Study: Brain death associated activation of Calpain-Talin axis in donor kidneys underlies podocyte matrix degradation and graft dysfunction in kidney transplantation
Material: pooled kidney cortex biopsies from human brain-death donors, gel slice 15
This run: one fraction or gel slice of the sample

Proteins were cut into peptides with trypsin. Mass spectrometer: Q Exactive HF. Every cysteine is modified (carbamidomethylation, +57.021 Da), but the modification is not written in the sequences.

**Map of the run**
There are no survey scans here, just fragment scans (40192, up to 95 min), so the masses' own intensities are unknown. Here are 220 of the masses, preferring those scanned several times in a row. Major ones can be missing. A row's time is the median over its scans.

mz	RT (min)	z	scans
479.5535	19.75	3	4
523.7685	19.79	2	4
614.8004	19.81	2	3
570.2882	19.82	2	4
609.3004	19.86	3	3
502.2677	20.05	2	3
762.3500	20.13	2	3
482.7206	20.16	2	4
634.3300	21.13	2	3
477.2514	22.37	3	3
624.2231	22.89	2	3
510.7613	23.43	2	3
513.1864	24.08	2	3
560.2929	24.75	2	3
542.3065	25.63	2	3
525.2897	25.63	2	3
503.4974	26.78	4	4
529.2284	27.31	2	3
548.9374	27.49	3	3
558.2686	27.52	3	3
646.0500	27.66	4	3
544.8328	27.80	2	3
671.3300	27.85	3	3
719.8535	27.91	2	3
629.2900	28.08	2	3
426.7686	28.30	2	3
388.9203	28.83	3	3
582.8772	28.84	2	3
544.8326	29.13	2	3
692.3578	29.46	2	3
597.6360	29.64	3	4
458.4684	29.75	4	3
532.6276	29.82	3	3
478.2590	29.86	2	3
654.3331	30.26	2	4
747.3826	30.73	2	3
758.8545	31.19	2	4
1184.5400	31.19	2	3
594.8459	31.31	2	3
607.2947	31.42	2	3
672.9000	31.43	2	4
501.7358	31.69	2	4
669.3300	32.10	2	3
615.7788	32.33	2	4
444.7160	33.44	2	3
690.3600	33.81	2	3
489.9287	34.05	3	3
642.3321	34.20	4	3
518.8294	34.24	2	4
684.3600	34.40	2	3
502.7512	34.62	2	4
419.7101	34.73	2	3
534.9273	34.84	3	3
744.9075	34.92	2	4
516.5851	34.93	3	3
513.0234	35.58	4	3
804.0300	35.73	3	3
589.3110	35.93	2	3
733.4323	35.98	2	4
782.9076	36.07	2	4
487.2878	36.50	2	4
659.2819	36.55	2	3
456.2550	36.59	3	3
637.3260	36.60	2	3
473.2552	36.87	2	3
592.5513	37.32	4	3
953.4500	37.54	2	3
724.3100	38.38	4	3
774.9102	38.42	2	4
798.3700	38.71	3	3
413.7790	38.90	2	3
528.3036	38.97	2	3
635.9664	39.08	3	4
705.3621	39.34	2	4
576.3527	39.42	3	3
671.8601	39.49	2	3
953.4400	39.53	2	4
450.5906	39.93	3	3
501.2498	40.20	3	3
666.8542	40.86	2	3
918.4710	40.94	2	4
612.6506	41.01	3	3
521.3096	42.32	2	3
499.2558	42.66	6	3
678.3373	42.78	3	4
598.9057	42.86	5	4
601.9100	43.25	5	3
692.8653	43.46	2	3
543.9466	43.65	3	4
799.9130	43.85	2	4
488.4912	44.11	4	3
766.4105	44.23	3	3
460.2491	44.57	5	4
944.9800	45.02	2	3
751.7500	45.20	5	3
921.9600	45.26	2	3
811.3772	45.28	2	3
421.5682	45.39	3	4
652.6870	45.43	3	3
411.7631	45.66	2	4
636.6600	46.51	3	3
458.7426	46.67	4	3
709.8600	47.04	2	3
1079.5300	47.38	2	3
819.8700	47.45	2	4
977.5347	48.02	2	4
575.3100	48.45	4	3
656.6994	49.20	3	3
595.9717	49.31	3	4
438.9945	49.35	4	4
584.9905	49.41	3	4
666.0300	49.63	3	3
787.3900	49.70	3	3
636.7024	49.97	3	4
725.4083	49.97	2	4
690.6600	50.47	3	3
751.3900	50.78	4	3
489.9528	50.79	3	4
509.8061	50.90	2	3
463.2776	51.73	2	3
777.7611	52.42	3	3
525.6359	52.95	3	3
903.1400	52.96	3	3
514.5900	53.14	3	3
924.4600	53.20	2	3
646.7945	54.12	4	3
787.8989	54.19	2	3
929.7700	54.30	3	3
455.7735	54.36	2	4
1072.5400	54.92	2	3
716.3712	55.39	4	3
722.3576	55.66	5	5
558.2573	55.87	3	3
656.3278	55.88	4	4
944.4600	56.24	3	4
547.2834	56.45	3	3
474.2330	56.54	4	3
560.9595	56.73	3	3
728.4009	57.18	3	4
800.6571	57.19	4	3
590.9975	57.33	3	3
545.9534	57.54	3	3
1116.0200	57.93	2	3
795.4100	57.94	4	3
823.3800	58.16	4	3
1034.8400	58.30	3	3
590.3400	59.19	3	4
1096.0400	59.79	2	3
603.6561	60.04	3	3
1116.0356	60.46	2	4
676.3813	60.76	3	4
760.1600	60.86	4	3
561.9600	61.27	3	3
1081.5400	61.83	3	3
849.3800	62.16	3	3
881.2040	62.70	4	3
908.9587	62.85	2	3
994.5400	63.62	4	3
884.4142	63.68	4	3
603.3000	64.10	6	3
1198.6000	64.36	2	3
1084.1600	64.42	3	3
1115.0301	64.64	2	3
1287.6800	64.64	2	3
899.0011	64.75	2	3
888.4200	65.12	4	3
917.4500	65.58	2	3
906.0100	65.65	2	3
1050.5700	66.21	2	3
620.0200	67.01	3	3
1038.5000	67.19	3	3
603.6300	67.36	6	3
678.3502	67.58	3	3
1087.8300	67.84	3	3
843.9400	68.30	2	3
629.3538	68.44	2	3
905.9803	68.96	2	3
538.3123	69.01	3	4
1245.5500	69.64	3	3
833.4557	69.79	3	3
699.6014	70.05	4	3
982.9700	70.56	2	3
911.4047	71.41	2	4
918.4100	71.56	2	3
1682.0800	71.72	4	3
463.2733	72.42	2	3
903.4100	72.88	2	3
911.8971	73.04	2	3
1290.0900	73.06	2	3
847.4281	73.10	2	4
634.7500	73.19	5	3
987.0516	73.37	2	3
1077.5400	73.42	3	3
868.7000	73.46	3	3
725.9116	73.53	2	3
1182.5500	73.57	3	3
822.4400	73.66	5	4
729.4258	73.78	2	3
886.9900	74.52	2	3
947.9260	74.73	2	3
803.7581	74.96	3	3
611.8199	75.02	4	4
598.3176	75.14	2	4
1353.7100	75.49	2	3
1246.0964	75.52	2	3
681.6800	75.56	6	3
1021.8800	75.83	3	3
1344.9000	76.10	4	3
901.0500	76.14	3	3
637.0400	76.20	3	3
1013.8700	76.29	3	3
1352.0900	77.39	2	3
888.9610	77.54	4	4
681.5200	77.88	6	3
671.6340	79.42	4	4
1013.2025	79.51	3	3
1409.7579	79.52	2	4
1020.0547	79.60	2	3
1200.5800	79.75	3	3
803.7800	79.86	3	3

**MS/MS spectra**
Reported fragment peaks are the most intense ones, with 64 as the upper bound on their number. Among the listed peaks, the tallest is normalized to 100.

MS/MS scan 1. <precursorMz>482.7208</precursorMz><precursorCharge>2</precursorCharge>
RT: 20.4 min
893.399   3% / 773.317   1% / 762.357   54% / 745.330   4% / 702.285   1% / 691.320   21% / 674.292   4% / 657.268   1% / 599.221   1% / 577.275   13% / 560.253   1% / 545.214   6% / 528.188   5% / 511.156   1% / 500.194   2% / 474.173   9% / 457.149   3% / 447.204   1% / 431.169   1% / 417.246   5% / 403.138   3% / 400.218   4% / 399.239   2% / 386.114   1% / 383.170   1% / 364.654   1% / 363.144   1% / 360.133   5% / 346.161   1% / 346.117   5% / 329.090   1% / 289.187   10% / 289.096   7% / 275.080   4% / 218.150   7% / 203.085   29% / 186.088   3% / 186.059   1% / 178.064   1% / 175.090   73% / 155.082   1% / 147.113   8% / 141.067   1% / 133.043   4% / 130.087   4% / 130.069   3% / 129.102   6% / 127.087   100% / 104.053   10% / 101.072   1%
Identified fragments:
* 147.113 = y1
* 218.150 = y2
* 289.187 = y3
* 417.246 = y4
* 577.275 = y5
* 691.320 = y6
* 346.161 = y6^2
* 762.357 = y7
* 893.399 = y8
* 447.204 = y8^2
* 203.085 = b2
* 129.102 = y1-H2O
* 130.087 = y1-NH3
* 400.218 = y4-NH3
* 560.253 = y5-NH3
* 674.292 = y6-NH3
* 745.330 = y7-NH3
* 175.090 = a2
* 186.088 = int(AN)
* 275.080 = int(NC)
* 289.096 = int(CQ)
* 346.117 = int(ANC)
* 360.133 = int(CQA)
* 403.138 = int(NCQ)
* 431.169 = int(CQAA)
* 101.072 = immonium Q
* 104.053 = immonium M
* 133.043 = immonium C(cam)
Call: AMANCQAAK
Confidence in the match: near certain, 99%
Other contenders: -
From: Fructose-bisphosphate aldolase B (ALDOB, P05062)

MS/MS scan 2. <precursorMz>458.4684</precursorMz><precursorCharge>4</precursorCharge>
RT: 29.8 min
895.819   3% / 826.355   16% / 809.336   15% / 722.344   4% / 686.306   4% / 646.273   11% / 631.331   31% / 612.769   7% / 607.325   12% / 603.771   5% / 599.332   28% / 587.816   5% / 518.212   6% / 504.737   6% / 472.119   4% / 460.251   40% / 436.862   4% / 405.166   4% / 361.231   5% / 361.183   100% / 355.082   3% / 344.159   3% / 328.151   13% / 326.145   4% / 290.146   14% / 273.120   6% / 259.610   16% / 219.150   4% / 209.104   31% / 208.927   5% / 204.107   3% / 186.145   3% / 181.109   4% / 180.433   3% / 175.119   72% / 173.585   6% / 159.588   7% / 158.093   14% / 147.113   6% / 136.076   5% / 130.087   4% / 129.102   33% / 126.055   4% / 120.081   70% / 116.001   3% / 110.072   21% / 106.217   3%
Identified fragments:
* 175.119 = y1
* 290.146 = y2
* 361.183 = y3
* 460.251 = y4
* 607.325 = y5
* 722.344 = y6
* 209.104 = b2
* 173.585 = b3^2
* 518.212 = b5
* 259.610 = b5^2
* 646.273 = b6
* 809.336 = b7
* 405.166 = b7^2
* 504.737 = b9^2
* 612.769 = b11^2
* 686.306 = b12^2
* 158.093 = y1-NH3
* 273.120 = y2-NH3
* 344.159 = y3-NH3
* 328.151 = b3-H2O
* 603.771 = b11-H2O^2
* 181.109 = a2
* 110.072 = immonium H
* 120.081 = immonium F
* 136.076 = immonium Y
Call: HAHGDQYKATDFVADR
Confidence in the match: near certain, 99%
Other contenders: -
From: Isocitrate dehydrogenase [NADP], mitochondrial (IDH2, P48735)

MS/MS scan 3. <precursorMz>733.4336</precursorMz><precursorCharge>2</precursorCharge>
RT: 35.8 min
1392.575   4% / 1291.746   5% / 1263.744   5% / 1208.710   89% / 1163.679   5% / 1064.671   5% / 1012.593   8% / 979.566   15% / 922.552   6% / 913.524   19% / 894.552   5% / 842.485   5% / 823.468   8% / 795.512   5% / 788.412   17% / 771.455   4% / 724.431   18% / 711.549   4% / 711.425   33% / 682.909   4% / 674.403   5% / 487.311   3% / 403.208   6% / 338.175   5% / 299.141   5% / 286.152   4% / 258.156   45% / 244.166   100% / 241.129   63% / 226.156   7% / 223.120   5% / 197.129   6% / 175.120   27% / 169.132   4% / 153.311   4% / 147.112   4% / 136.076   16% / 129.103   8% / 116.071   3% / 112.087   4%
Identified fragments:
* 175.120 = y1
* 771.455 = y8
* 842.485 = y9
* 913.524 = y10
* 1012.593 = y11
* 1208.710 = y13
* 682.909 = y14^2
* 258.156 = b2
* 823.468 = b9
* 922.552 = b10
* 979.566 = b11
* 1163.679 = b13
* 1291.746 = b14
* 286.152 = y2-NH3
* 674.403 = y14-NH3^2
* 241.129 = b2-NH3
* 894.552 = a10
* 724.431 = p-H2O^2
* 169.132 = int(PV-CO)
* 197.129 = int(PV)
* 112.087 = immonium R-NH3
Call: TRPVVAAGAVGLAQR
Confidence in the match: near certain, 99%
Other contenders: -
From: Medium-chain specific acyl-CoA dehydrogenase, mitochondrial (ACADM, P11310)

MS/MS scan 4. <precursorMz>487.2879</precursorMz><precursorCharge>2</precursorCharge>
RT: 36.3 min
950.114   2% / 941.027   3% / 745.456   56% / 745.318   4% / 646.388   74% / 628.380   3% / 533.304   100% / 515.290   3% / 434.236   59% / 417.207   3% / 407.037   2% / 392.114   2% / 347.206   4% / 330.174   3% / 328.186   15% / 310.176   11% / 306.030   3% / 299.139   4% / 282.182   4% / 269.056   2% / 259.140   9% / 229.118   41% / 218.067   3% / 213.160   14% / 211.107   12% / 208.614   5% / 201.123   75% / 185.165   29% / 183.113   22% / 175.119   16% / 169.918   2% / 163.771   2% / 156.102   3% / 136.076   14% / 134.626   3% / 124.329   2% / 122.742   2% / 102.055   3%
Identified fragments:
* 175.119 = y1
* 347.206 = y3
* 434.236 = y4
* 533.304 = y5
* 646.388 = y6
* 745.456 = y7
* 229.118 = b2
* 328.186 = b3
* 259.140 = y2-NH3
* 330.174 = y3-NH3
* 417.207 = y4-NH3
* 208.614 = y4-H2O^2
* 515.290 = y5-H2O
* 628.380 = y6-H2O
* 211.107 = b2-H2O
* 310.176 = b3-H2O
* 102.055 = a1
* 201.123 = a2
* 185.165 = int(VI-CO)
* 213.160 = int(VI)
Call: EVVIVSATR
Confidence in the match: near certain, 99%
Other contenders: -
From: Acetyl-CoA acetyltransferase, mitochondrial (ACAT1, P24752)

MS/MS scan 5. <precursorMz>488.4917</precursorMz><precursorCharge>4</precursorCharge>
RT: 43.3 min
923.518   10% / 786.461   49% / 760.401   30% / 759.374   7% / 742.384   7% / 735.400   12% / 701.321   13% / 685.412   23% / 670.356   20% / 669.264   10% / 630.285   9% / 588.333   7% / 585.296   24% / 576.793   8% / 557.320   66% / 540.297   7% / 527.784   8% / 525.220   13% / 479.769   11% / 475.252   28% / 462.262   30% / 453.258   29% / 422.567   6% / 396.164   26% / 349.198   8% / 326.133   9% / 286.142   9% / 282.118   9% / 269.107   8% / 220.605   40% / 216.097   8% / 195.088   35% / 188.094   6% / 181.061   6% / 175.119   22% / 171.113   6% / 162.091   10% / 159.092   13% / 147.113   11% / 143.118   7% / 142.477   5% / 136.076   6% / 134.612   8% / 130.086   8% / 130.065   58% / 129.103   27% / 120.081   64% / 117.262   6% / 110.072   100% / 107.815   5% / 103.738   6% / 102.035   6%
Identified fragments:
* 175.119 = y1
* 557.320 = y4
* 685.412 = y5
* 786.461 = y6
* 923.518 = y7
* 462.262 = y7^2
* 527.784 = y8^2
* 585.296 = y9^2
* 670.356 = y11^2
* 742.384 = y13^2
* 195.088 = b2
* 282.118 = b3
* 525.220 = b5
* 669.264 = b7
* 540.297 = y4-NH3
* 453.258 = y7-H2O^2
* 576.793 = y9-NH3^2
* 326.133 = b7-H2O^2
* 143.118 = int(GL-CO)
* 171.113 = int(GL)
* 269.107 = int(MH)
* 286.142 = int(GLD)
* 110.072 = immonium H
* 159.092 = immonium W
Call: HGSWGSGLDMHTKPWVR
Confidence in the match: near certain, 99%
Other contenders: -
From: Betaine--homocysteine S-methyltransferase 1 (BHMT, Q93088)

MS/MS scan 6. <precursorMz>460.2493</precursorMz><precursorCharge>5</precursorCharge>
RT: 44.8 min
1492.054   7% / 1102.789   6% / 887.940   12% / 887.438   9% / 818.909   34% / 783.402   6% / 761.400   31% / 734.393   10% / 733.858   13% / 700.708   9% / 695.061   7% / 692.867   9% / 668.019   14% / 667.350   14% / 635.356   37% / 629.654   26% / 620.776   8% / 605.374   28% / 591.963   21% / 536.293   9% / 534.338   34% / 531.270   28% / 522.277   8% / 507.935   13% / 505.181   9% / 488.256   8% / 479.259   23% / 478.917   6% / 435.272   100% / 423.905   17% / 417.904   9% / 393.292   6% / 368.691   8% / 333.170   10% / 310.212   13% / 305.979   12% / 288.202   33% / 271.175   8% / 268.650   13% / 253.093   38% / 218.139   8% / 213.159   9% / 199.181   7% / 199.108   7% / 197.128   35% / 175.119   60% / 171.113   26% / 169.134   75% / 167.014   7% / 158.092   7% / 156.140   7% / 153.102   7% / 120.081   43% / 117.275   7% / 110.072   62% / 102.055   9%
Identified fragments:
* 175.119 = y1
* 288.202 = y2
* 435.272 = y3
* 218.139 = y3^2
* 534.338 = y4
* 605.374 = y5
* 635.356 = y10^2
* 423.905 = y10^3
* 692.867 = y11^2
* 761.400 = y12^2
* 507.935 = y12^3
* 818.909 = y13^2
* 887.438 = y14^2
* 591.963 = y14^3
* 629.654 = y15^3
* 667.350 = y16^3
* 199.108 = b2
* 158.092 = y1-NH3
* 271.175 = y2-NH3
* 171.113 = a2
* 169.134 = int(PV-CO)
* 197.128 = int(PV)
* 213.159 = int(VL)
* 253.093 = int(HD)
* 310.212 = int(PVL)
* 479.259 = int(LLHD)
* 505.181 = int(HDHD)
* 536.293 = int(ERLH)
* 102.055 = immonium E
* 110.072 = immonium H
* 120.081 = immonium F
* 887.940 = y14^2 M+1
Call: TPVLLHDHDERLHEAVFLR
Confidence in the match: near certain, 99%
Other contenders: -
From: Aminoacylase-1 (ACY1, Q03154)

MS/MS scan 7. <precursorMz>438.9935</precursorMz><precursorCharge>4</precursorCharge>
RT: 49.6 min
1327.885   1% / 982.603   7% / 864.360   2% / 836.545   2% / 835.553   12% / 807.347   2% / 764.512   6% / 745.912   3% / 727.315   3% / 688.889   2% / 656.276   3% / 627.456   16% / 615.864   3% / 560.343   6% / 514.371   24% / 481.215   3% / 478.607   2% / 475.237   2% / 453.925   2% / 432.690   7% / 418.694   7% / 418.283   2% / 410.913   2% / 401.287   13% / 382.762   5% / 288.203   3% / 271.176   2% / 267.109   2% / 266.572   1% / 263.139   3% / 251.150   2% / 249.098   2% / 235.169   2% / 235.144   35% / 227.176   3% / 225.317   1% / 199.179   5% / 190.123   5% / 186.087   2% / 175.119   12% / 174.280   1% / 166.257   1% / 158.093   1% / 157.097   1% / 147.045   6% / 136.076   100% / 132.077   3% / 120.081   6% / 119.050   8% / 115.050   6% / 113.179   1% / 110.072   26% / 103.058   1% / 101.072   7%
Identified fragments:
* 175.119 = y1
* 288.203 = y2
* 401.287 = y3
* 514.371 = y4
* 627.456 = y5
* 764.512 = y6
* 382.762 = y6^2
* 835.553 = y7
* 418.283 = y7^2
* 560.343 = y9^2
* 688.889 = y11^2
* 478.607 = y12^3
* 745.912 = y13^2
* 263.139 = b2
* 158.093 = y1-NH3
* 271.176 = y2-NH3
* 615.864 = y10-H2O^2
* 235.144 = a2
* 115.050 = int(GG)
* 157.097 = int(VG)
* 186.087 = int(GQ)
* 199.179 = int(LL-CO)
* 227.176 = int(LL)
* 249.098 = int(EH-H2O)
* 251.150 = int(HL)
* 267.109 = int(EH)
* 101.072 = immonium Q
* 110.072 = immonium H
* 120.081 = immonium F
* 136.076 = immonium Y
Call: YVGGQEHFAHLLILR
Confidence in the match: near certain, 99%
Other contenders: -
From: Alpha-1-acid glycoprotein 1 (ORM1, P02763)

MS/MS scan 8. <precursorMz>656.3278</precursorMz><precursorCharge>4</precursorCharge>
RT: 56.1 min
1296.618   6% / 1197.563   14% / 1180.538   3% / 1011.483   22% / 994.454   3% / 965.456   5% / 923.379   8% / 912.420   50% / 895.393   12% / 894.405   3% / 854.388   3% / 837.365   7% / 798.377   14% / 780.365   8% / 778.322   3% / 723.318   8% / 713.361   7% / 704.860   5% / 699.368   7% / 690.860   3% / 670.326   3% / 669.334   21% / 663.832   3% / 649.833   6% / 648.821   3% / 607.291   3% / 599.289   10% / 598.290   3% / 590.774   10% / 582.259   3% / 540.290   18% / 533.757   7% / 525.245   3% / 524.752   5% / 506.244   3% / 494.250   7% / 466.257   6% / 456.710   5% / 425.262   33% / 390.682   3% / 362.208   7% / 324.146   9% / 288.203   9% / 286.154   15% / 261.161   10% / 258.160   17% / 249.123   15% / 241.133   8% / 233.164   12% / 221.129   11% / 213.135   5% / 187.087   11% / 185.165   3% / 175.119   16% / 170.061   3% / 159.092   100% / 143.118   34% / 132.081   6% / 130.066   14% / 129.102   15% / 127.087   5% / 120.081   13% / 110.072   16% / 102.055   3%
Identified fragments:
* 175.119 = y1
* 288.203 = y2
* 425.262 = y3
* 213.135 = y3^2
* 540.290 = y4
* 669.334 = y5
* 798.377 = y6
* 912.420 = y7
* 456.710 = y7^2
* 1011.483 = y8
* 506.244 = y8^2
* 1197.563 = y9
* 599.289 = y9^2
* 1296.618 = y10
* 648.821 = y10^2
* 494.250 = b4
* 723.318 = b6
* 837.365 = b7
* 965.456 = b8
* 533.757 = b9^2
* 607.291 = b10^2
* 663.832 = b11^2
* 713.361 = b12^2
* 780.365 = y6-H2O
* 390.682 = y6-H2O^2
* 894.405 = y7-H2O
* 895.393 = y7-NH3
* 994.454 = y8-NH3
* 1180.538 = y9-NH3
* 590.774 = y9-NH3^2
* 524.752 = b9-H2O^2
* 525.245 = b9-NH3^2
* 598.290 = b10-H2O^2
* 704.860 = b12-NH3^2
* 143.118 = a2
* 466.257 = a4
* 221.129 = int(TF-CO)
* 233.164 = int(FL-CO)
* 249.123 = int(TF)
* 258.160 = int(VW-CO)
* 261.161 = int(FL)
* 286.154 = int(VW)
* 324.146 = int(WH)
* 362.208 = int(TFL)
* 102.055 = immonium E
* 110.072 = immonium H
* 120.081 = immonium F
* 159.092 = immonium W
Call: GIWHNDNKTFLVWVNEEDHLR
Confidence in the match: near certain, 99%
Other contenders: -
From: Creatine kinase B-type (CKB, P12277)

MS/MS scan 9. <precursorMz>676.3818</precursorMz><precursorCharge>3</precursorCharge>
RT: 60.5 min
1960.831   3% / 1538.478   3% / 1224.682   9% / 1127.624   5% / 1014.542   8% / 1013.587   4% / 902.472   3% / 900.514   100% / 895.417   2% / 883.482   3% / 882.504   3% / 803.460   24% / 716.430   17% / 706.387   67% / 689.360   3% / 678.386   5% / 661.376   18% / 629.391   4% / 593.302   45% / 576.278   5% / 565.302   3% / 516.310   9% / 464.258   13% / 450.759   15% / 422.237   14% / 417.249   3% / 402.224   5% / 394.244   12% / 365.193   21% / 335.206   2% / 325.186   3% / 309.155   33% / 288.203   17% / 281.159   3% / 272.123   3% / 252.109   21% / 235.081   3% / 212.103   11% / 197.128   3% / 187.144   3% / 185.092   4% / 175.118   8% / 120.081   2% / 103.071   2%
Identified fragments:
* 175.118 = y1
* 288.203 = y2
* 417.249 = y3
* 516.310 = y4
* 629.391 = y5
* 716.430 = y6
* 803.460 = y7
* 900.514 = y8
* 1013.587 = y9
* 661.376 = y12^2
* 252.109 = b2
* 365.193 = b3
* 464.258 = b4
* 593.302 = b5
* 706.387 = b6
* 402.224 = b7^2
* 1014.542 = b9
* 1127.624 = b10
* 1224.682 = b11
* 882.504 = y8-H2O
* 235.081 = b2-NH3
* 576.278 = b5-NH3
* 689.360 = b6-NH3
* 185.092 = int(PS)
* 212.103 = int(PN)
* 272.123 = int(PSS)
* 309.155 = int(PPN)
* 325.186 = int(PNL)
* 422.237 = int(IPPN)
Call: NHLVEIPPNLPSSLVELR
Confidence in the match: near certain, 99%
Other contenders: -
From: Biglycan (BGN, P21810)

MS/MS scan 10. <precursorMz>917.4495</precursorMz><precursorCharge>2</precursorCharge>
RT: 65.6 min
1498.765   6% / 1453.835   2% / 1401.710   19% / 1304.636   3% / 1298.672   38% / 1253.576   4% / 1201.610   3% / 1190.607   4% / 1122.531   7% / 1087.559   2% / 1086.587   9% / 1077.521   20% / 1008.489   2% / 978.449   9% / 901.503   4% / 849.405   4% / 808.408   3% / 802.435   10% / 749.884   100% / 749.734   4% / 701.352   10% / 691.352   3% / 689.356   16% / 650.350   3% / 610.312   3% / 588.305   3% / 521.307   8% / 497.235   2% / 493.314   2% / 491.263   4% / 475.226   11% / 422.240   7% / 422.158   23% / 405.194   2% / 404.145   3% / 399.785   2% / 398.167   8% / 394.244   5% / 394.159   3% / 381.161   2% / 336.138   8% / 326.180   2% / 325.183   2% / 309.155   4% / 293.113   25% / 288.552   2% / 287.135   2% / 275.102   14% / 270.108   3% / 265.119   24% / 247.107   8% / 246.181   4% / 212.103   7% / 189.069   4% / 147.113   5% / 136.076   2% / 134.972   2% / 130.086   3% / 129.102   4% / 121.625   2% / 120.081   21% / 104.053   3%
Identified fragments:
* 147.113 = y1
* 246.181 = y2
* 491.263 = y4
* 691.352 = y6
* 849.405 = y8
* 978.449 = y9
* 1077.521 = y10
* 1190.607 = y11
* 1304.636 = y12
* 1401.710 = y13
* 701.352 = y13^2
* 1498.765 = y14
* 749.884 = y14^2
* 189.069 = b2
* 336.138 = b3
* 129.102 = y1-H2O
* 130.086 = y1-NH3
* 212.103 = int(PN)
* 309.155 = int(PPN)
* 422.240 = int(PPNI)
* 521.307 = int(PPNIV)
* 650.350 = int(PPNIVE)
* 104.053 = immonium M
* 120.081 = immonium F
Call: MGFPPNIVESAAENMVK
Confidence in the match: near certain, 99%
Other contenders: -
From: Succinate--CoA ligase [ADP-forming] subunit beta, mitochondrial (SUCLA2, Q9P2R7)

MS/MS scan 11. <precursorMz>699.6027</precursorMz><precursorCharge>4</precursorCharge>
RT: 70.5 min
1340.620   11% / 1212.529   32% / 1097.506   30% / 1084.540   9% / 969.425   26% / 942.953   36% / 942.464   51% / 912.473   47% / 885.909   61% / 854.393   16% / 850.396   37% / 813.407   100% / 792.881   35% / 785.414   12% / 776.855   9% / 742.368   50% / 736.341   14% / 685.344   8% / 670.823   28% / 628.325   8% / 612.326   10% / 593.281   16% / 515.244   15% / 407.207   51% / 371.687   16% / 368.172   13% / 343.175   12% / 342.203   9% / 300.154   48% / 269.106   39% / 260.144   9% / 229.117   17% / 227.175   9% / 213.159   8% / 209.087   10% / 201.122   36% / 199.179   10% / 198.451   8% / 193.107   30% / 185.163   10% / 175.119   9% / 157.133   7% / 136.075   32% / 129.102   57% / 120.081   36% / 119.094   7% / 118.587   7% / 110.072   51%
Identified fragments:
* 175.119 = y1
* 407.207 = y3
* 593.281 = y4
* 854.393 = y6
* 969.425 = y7
* 1097.506 = y8
* 1212.529 = y9
* 1340.620 = y10
* 670.823 = y10^2
* 736.341 = y11^2
* 792.881 = y12^2
* 850.396 = y13^2
* 885.909 = y14^2
* 942.464 = y15^2
* 1084.540 = y19^2
* 269.106 = b2
* 368.172 = b3
* 515.244 = b4
* 628.325 = b5
* 685.344 = b6
* 343.175 = b6^2
* 742.368 = b7
* 371.687 = b7^2
* 813.407 = b8
* 912.473 = b9
* 785.414 = a8
* 185.163 = int(VL-CO)
* 201.122 = int(DI-CO)
* 213.159 = int(VL)
* 229.117 = int(DI)
* 300.154 = int(LAD)
* 110.072 = immonium H
* 120.081 = immonium F
Call: HMVFLGGAVLADIMKDKDNFWMTR
Confidence in the match: near certain, 99%
Other contenders: -
From: Actin-related protein 2 (ACTR2, P61160)

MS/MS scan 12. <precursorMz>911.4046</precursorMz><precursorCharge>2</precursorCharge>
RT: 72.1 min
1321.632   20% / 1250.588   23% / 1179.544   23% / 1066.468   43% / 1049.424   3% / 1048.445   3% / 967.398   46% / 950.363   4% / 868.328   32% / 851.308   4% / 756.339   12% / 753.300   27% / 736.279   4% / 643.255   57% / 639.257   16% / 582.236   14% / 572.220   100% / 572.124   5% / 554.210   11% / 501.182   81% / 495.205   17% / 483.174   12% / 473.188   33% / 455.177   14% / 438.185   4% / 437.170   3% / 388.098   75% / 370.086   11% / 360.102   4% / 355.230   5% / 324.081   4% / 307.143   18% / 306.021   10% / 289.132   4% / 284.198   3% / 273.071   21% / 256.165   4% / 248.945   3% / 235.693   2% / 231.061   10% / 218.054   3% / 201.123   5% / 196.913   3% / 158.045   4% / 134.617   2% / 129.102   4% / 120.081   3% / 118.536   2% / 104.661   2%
Identified fragments:
* 307.143 = y2
* 438.185 = y3
* 495.205 = y4
* 582.236 = y5
* 639.257 = y6
* 753.300 = y7
* 868.328 = y8
* 967.398 = y9
* 1066.468 = y10
* 1179.544 = y11
* 1250.588 = y12
* 1321.632 = y13
* 158.045 = b1
* 273.071 = b2
* 388.098 = b3
* 501.182 = b4
* 572.220 = b5
* 643.255 = b6
* 756.339 = b7
* 129.102 = y1-H2O
* 289.132 = y2-H2O
* 736.279 = y7-NH3
* 851.308 = y8-NH3
* 950.363 = y9-NH3
* 1048.445 = y10-H2O
* 370.086 = b3-H2O
* 483.174 = b4-H2O
* 554.210 = b5-H2O
* 360.102 = a3
* 473.188 = a4
* 231.061 = int(DD)
* 256.165 = int(IAA)
* 284.198 = int(ALV)
Call: [+42.0106]-DDDIAALVVDNGSGMCK
Confidence in the match: near certain, 99%
Other contenders: -
From: Actin, cytoplasmic 1 (ACTB, P60709)

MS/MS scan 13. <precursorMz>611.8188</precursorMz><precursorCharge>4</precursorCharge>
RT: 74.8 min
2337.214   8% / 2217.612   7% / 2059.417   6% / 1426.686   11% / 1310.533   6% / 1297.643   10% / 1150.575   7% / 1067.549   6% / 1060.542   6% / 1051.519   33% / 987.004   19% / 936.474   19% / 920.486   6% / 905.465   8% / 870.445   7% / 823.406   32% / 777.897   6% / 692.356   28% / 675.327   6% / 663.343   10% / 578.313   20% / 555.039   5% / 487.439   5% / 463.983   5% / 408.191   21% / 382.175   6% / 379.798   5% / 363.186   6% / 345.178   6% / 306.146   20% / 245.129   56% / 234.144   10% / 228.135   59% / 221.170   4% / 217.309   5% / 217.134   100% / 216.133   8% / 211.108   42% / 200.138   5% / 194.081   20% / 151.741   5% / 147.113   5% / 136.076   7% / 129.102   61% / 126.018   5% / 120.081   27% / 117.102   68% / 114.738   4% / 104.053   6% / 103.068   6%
Identified fragments:
* 147.113 = y1
* 234.144 = y2
* 363.186 = y3
* 578.313 = y5
* 692.356 = y6
* 823.406 = y7
* 936.474 = y8
* 1051.519 = y9
* 1150.575 = y10
* 1297.643 = y11
* 1426.686 = y12
* 777.897 = y13^2
* 905.465 = y16^2
* 987.004 = y17^2
* 1060.542 = y18^2
* 555.039 = y19^4
* 228.135 = b2
* 129.102 = y1-H2O
* 216.133 = y2-H2O
* 345.178 = y3-H2O
* 675.327 = y6-NH3
* 211.108 = b2-NH3
* 200.138 = a2
* 217.134 = int(PF-CO)
* 245.129 = int(PF)
* 306.146 = int(YAA)
* 382.175 = int(FYA)
* 408.191 = int(PFY)
* 104.053 = immonium M
* 120.081 = immonium F
* 136.076 = immonium Y
Call: VQPFYAALKEFVDLMNSKESK
Confidence in the match: near certain, 99%
Other contenders: -
From: Gamma-butyrobetaine dioxygenase (BBOX1, O75936)

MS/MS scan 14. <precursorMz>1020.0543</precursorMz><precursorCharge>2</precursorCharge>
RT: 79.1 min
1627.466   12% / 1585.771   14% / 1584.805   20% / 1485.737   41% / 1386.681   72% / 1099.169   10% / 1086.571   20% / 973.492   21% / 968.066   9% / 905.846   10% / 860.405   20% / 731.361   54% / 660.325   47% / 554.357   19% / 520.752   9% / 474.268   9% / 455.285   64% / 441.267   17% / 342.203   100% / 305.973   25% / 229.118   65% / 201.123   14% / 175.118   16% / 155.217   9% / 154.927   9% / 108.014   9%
Identified fragments:
* 175.118 = y1
* 660.325 = y5
* 731.361 = y6
* 860.405 = y7
* 973.492 = y8
* 1086.571 = y9
* 1386.681 = y12
* 1485.737 = y13
* 1584.805 = y14
* 229.118 = b2
* 342.203 = b3
* 455.285 = b4
* 554.357 = b5
* 201.123 = a2
Call: DILIVVGNEIIEAPMAWR
Confidence in the match: near certain, 99%
Other contenders: -
From: Glycine amidinotransferase, mitochondrial (GATM, P50440)

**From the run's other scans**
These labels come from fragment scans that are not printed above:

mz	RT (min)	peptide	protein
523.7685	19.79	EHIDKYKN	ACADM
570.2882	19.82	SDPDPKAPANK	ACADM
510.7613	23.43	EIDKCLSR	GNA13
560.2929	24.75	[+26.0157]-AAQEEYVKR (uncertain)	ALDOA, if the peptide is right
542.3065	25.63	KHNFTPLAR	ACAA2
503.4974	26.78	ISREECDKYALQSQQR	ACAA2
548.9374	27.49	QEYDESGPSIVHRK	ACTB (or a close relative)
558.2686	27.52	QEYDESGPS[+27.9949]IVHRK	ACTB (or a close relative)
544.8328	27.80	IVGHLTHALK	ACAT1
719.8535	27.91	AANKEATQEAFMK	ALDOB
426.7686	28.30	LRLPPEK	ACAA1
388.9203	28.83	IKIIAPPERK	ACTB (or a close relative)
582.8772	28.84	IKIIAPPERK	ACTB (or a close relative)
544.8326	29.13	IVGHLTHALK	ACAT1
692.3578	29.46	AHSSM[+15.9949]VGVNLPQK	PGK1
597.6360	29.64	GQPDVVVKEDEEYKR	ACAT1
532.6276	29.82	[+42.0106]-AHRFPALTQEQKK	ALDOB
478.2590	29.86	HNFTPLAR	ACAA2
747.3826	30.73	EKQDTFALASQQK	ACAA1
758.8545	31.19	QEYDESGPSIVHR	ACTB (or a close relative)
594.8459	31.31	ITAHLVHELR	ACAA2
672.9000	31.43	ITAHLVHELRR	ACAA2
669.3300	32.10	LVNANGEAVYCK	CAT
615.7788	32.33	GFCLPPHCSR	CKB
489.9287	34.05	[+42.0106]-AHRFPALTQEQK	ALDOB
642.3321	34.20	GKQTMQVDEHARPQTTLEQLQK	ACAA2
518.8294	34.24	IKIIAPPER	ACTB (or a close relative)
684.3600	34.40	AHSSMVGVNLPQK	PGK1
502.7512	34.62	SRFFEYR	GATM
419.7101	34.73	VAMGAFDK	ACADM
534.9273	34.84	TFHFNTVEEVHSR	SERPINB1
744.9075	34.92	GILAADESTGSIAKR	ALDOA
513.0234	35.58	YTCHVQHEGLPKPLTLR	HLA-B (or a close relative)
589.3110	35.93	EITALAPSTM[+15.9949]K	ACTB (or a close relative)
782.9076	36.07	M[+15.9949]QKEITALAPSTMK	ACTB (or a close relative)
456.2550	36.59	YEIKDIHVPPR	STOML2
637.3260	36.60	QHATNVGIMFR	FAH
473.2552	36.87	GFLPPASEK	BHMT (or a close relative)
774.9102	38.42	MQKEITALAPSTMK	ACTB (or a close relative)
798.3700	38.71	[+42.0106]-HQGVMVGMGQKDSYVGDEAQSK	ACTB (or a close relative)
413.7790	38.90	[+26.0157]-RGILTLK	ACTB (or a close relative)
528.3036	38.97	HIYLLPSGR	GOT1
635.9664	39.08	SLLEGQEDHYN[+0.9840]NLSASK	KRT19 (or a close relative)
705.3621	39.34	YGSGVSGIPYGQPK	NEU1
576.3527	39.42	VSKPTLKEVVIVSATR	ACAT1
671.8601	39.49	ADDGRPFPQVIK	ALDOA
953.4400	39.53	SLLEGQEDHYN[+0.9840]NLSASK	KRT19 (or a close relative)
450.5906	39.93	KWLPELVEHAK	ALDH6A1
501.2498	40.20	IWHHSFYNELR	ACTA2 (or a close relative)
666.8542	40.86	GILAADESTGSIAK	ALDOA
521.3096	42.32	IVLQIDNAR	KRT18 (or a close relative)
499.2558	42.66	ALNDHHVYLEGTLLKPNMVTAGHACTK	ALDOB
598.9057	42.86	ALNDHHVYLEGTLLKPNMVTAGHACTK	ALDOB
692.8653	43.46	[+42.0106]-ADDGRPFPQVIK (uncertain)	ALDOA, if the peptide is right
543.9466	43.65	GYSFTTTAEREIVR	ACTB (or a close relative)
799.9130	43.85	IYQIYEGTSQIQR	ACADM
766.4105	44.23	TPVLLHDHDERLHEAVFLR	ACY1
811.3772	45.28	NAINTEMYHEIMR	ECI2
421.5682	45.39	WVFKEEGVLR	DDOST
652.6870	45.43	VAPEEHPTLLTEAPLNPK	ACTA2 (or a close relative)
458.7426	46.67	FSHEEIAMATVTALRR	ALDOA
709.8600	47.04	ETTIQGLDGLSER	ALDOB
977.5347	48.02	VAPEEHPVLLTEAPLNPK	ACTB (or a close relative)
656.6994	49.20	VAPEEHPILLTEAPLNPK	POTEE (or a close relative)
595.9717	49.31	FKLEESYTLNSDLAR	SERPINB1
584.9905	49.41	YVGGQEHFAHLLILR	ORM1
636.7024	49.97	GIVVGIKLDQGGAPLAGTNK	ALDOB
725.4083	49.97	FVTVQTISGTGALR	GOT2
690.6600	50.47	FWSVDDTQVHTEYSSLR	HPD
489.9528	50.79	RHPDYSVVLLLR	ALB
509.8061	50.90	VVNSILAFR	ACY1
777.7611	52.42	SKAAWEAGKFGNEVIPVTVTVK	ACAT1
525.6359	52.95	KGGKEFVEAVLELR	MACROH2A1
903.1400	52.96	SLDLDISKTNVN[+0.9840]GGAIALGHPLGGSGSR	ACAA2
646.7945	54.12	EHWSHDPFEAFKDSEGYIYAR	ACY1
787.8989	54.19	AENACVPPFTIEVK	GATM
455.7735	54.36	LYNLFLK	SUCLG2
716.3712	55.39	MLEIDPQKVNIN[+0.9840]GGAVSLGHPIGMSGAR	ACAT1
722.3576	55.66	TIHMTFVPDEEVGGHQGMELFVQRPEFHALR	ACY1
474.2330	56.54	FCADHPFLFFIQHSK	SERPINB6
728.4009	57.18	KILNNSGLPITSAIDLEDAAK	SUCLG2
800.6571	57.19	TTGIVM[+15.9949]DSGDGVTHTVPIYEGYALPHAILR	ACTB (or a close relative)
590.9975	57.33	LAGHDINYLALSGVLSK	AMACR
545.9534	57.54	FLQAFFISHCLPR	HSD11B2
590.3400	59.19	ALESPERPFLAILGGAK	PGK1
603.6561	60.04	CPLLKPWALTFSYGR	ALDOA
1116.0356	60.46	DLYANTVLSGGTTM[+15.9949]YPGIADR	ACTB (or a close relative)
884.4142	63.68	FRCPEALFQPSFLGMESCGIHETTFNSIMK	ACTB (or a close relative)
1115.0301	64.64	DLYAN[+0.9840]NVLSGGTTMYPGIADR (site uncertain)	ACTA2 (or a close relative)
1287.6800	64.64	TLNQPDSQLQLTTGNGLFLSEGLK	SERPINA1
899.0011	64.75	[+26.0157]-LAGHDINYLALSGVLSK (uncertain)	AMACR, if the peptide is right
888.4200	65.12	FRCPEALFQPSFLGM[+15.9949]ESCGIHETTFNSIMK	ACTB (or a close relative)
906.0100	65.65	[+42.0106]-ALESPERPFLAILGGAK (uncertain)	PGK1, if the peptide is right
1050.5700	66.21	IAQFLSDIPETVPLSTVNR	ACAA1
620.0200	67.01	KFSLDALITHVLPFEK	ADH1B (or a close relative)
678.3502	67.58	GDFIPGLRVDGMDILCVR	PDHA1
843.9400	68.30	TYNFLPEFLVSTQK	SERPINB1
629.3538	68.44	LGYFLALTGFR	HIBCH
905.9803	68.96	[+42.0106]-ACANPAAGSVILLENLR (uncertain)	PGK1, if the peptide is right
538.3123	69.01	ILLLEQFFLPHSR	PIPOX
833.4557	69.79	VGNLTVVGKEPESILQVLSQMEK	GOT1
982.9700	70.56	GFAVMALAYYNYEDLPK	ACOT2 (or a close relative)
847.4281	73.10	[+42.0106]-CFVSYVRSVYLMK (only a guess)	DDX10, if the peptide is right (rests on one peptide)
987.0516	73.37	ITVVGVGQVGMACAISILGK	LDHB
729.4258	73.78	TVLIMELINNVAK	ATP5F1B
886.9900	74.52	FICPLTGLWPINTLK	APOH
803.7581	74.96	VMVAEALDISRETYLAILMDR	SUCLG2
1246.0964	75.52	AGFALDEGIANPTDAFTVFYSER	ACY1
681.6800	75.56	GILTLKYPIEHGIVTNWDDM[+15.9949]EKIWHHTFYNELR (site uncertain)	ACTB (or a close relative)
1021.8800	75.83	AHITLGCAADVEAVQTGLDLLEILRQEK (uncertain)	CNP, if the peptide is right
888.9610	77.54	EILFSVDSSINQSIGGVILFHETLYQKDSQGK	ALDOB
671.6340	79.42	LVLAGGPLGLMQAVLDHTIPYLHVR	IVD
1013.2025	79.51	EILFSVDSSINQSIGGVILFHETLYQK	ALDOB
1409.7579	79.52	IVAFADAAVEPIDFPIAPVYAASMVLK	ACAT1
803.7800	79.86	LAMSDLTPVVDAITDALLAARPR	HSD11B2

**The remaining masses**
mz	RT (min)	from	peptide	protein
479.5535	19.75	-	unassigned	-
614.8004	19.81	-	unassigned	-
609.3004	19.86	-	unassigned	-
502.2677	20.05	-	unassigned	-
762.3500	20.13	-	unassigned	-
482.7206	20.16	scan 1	AMANCQAAK	ALDOB
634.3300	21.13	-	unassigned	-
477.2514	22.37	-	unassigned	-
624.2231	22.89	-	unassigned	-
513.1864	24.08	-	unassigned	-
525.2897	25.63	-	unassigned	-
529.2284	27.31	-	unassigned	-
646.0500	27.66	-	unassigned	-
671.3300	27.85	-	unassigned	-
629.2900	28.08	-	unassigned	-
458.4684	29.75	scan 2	HAHGDQYKATDFVADR	IDH2
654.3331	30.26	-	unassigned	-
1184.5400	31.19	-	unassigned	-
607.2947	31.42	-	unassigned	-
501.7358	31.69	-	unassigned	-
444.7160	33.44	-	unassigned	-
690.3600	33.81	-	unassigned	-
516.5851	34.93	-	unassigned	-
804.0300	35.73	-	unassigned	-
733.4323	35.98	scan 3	TRPVVAAGAVGLAQR	ACADM
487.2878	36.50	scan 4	EVVIVSATR	ACAT1
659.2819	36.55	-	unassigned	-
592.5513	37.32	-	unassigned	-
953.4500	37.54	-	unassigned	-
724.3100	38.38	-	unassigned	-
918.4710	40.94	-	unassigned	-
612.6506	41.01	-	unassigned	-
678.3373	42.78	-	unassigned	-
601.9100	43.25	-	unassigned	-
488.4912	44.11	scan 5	HGSWGSGLDMHTKPWVR	BHMT
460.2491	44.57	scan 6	TPVLLHDHDERLHEAVFLR	ACY1
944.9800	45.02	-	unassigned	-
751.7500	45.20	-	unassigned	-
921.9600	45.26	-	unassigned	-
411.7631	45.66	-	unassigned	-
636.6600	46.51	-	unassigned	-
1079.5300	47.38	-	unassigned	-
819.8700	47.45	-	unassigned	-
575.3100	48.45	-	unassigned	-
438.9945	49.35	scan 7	YVGGQEHFAHLLILR	ORM1
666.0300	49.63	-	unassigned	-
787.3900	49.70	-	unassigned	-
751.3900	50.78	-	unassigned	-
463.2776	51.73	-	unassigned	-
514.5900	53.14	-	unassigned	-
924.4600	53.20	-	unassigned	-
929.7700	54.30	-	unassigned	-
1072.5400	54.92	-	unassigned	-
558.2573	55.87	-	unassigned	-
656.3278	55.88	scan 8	GIWHNDNKTFLVWVNEEDHLR	CKB
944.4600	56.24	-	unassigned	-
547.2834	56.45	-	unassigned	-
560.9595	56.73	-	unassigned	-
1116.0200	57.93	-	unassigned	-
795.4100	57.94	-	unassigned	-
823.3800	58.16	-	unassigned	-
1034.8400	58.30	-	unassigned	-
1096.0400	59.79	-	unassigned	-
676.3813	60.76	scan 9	NHLVEIPPNLPSSLVELR	BGN
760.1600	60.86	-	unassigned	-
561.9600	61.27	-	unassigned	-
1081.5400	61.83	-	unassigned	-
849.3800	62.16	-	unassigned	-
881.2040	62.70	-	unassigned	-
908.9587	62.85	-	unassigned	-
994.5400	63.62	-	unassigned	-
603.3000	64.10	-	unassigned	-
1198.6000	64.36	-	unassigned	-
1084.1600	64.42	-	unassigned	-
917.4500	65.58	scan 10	MGFPPNIVESAAENMVK	SUCLA2
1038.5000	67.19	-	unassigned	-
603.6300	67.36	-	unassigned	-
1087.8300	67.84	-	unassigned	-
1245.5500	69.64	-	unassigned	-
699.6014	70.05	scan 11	HMVFLGGAVLADIMKDKDNFWMTR	ACTR2
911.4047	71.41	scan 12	[+42.0106]-DDDIAALVVDNGSGMCK	ACTB
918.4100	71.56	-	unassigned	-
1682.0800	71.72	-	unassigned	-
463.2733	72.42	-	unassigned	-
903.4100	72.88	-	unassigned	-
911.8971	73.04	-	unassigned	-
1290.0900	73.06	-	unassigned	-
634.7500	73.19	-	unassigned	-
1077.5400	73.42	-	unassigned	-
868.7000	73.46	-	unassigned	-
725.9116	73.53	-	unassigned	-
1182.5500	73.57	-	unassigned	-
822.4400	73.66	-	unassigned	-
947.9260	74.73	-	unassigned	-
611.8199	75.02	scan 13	VQPFYAALKEFVDLMNSKESK	BBOX1
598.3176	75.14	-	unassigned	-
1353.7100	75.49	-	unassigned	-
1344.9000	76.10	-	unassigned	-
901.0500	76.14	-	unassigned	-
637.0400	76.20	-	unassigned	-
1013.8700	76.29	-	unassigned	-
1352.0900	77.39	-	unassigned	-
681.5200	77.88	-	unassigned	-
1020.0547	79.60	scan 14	DILIVVGNEIIEAPMAWR	GATM
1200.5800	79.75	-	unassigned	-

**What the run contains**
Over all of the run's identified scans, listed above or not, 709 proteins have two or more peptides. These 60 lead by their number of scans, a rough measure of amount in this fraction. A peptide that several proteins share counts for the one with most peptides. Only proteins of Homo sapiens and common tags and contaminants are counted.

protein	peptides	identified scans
Actin, cytoplasmic 1 (ACTB, P60709)	70	615
Fructose-bisphosphate aldolase B (ALDOB, P05062)	49	304
Acetyl-CoA acetyltransferase, mitochondrial (ACAT1, P24752)	50	213
3-ketoacyl-CoA thiolase, mitochondrial (ACAA2, P42765)	48	171
Aminoacylase-1 (ACY1, Q03154)	40	154
Medium-chain specific acyl-CoA dehydrogenase, mitochondrial (ACADM, P11310)	39	119
Phosphoglycerate kinase 1 (PGK1, P00558)	46	118
Glycine amidinotransferase, mitochondrial (GATM, P50440)	46	117
Betaine--homocysteine S-methyltransferase 1 (BHMT, Q93088)	37	110
Fructose-bisphosphate aldolase A (ALDOA, P04075)	39	108
Aspartate aminotransferase, mitochondrial (GOT2, P00505)	36	100
Keratin, type I cytoskeletal 19 (KRT19, P08727)	41	88
Succinate--CoA ligase [GDP-forming] subunit beta, mitochondrial (SUCLG2, Q96I99)	45	85
Albumin (ALB, P02768)	42	70
Short/branched chain specific acyl-CoA dehydrogenase, mitochondrial (ACADSB, P45954)	34	64
Glyceraldehyde-3-phosphate dehydrogenase (GAPDH, P04406)	19	64
Aspartate aminotransferase, cytoplasmic (GOT1, P17174)	36	62
Gamma-butyrobetaine dioxygenase (BBOX1, O75936)	30	62
2',3'-cyclic-nucleotide 3'-phosphodiesterase (CNP, P09543)	37	60
Isocitrate dehydrogenase [NADP], mitochondrial (IDH2, P48735)	33	60
Creatine kinase B-type (CKB, P12277)	25	60
Enoyl-CoA delta isomerase 2 (ECI2, O75521)	30	59
Actin, aortic smooth muscle (ACTA2, P62736) (or a close relative)	16	57
Pyruvate dehydrogenase E1 component subunit alpha, somatic form, mitochondrial (PDHA1, P08559)	34	56
3-ketoacyl-CoA thiolase, peroxisomal (ACAA1, P09110)	25	54
Succinate--CoA ligase [ADP-forming] subunit beta, mitochondrial (SUCLA2, Q9P2R7)	35	53
Isovaleryl-CoA dehydrogenase, mitochondrial (IVD, P26440)	23	52
Alpha-1-antitrypsin (SERPINA1, P01009)	26	49
ATP synthase F(1) complex subunit alpha, mitochondrial (ATP5F1A, P25705)	33	48
4-hydroxyphenylpyruvate dioxygenase (HPD, P32754)	26	45
Peroxisomal sarcosine oxidase (PIPOX, Q9P0Z9)	24	43
Argininosuccinate synthase (ASS1, P00966)	30	42
Alpha-methylacyl-CoA racemase (AMACR, Q9UHK6)	26	42
Fumarylacetoacetase (FAH, P16930)	23	42
Heterogeneous nuclear ribonucleoprotein A3 (HNRNPA3, P51991)	25	41
Actin-related protein 2 (ACTR2, P61160)	24	40
11-beta-hydroxysteroid dehydrogenase type 2 (HSD11B2, P80365)	21	40
Ferrochelatase, mitochondrial (FECH, P22830)	22	39
Asporin (ASPN, Q9BXN1)	26	38
Heterogeneous nuclear ribonucleoprotein D0 (HNRNPD, Q14103)	25	38
All-trans-retinol dehydrogenase [NAD(+)] ADH1B (ADH1B, P00325)	24	38
Isocitrate dehydrogenase [NADP] cytoplasmic (IDH1, O75874)	28	37
Phosphoenolpyruvate carboxykinase [GTP], mitochondrial (PCK2, Q16822)	31	36
Alpha-2-macroglobulin receptor-associated protein (LRPAP1, P30533)	30	36
3-hydroxyisobutyryl-CoA hydrolase, mitochondrial (HIBCH, Q6NVY1)	24	36
Adenosylhomocysteinase (AHCY, P23526)	27	35
Serpin B6 (SERPINB6, P35237)	24	35
Short-chain specific acyl-CoA dehydrogenase, mitochondrial (ACADS, P16219)	24	34
V-type proton ATPase subunit C 1 (ATP6V1C1, P21283)	31	33
26S proteasome regulatory subunit 10B (PSMC6, P62333)	23	33
Galactose mutarotase (GALM, Q96C23)	20	33
Methylmalonate-semialdehyde/malonate-semialdehyde dehydrogenase [acylating], mitochondrial (ALDH6A1, Q02252)	27	32
Erlin-2 (ERLIN2, O94905)	25	32
Tubulin alpha-1B chain (TUBA1B, P68363) (or a close relative)	22	32
S-methylmethionine--homocysteine S-methyltransferase BHMT2 (BHMT2, Q9H2M3)	19	32
Sorbitol dehydrogenase (SORD, Q00796)	25	31
Aminomethyltransferase, mitochondrial (AMT, P48728)	23	31
Septin-2 (SEPTIN2, Q15019)	22	31
Peroxisomal bifunctional enzyme (EHHADH, Q08426)	25	30
N-acylglucosamine 2-epimerase (RENBP, P51606)	25	30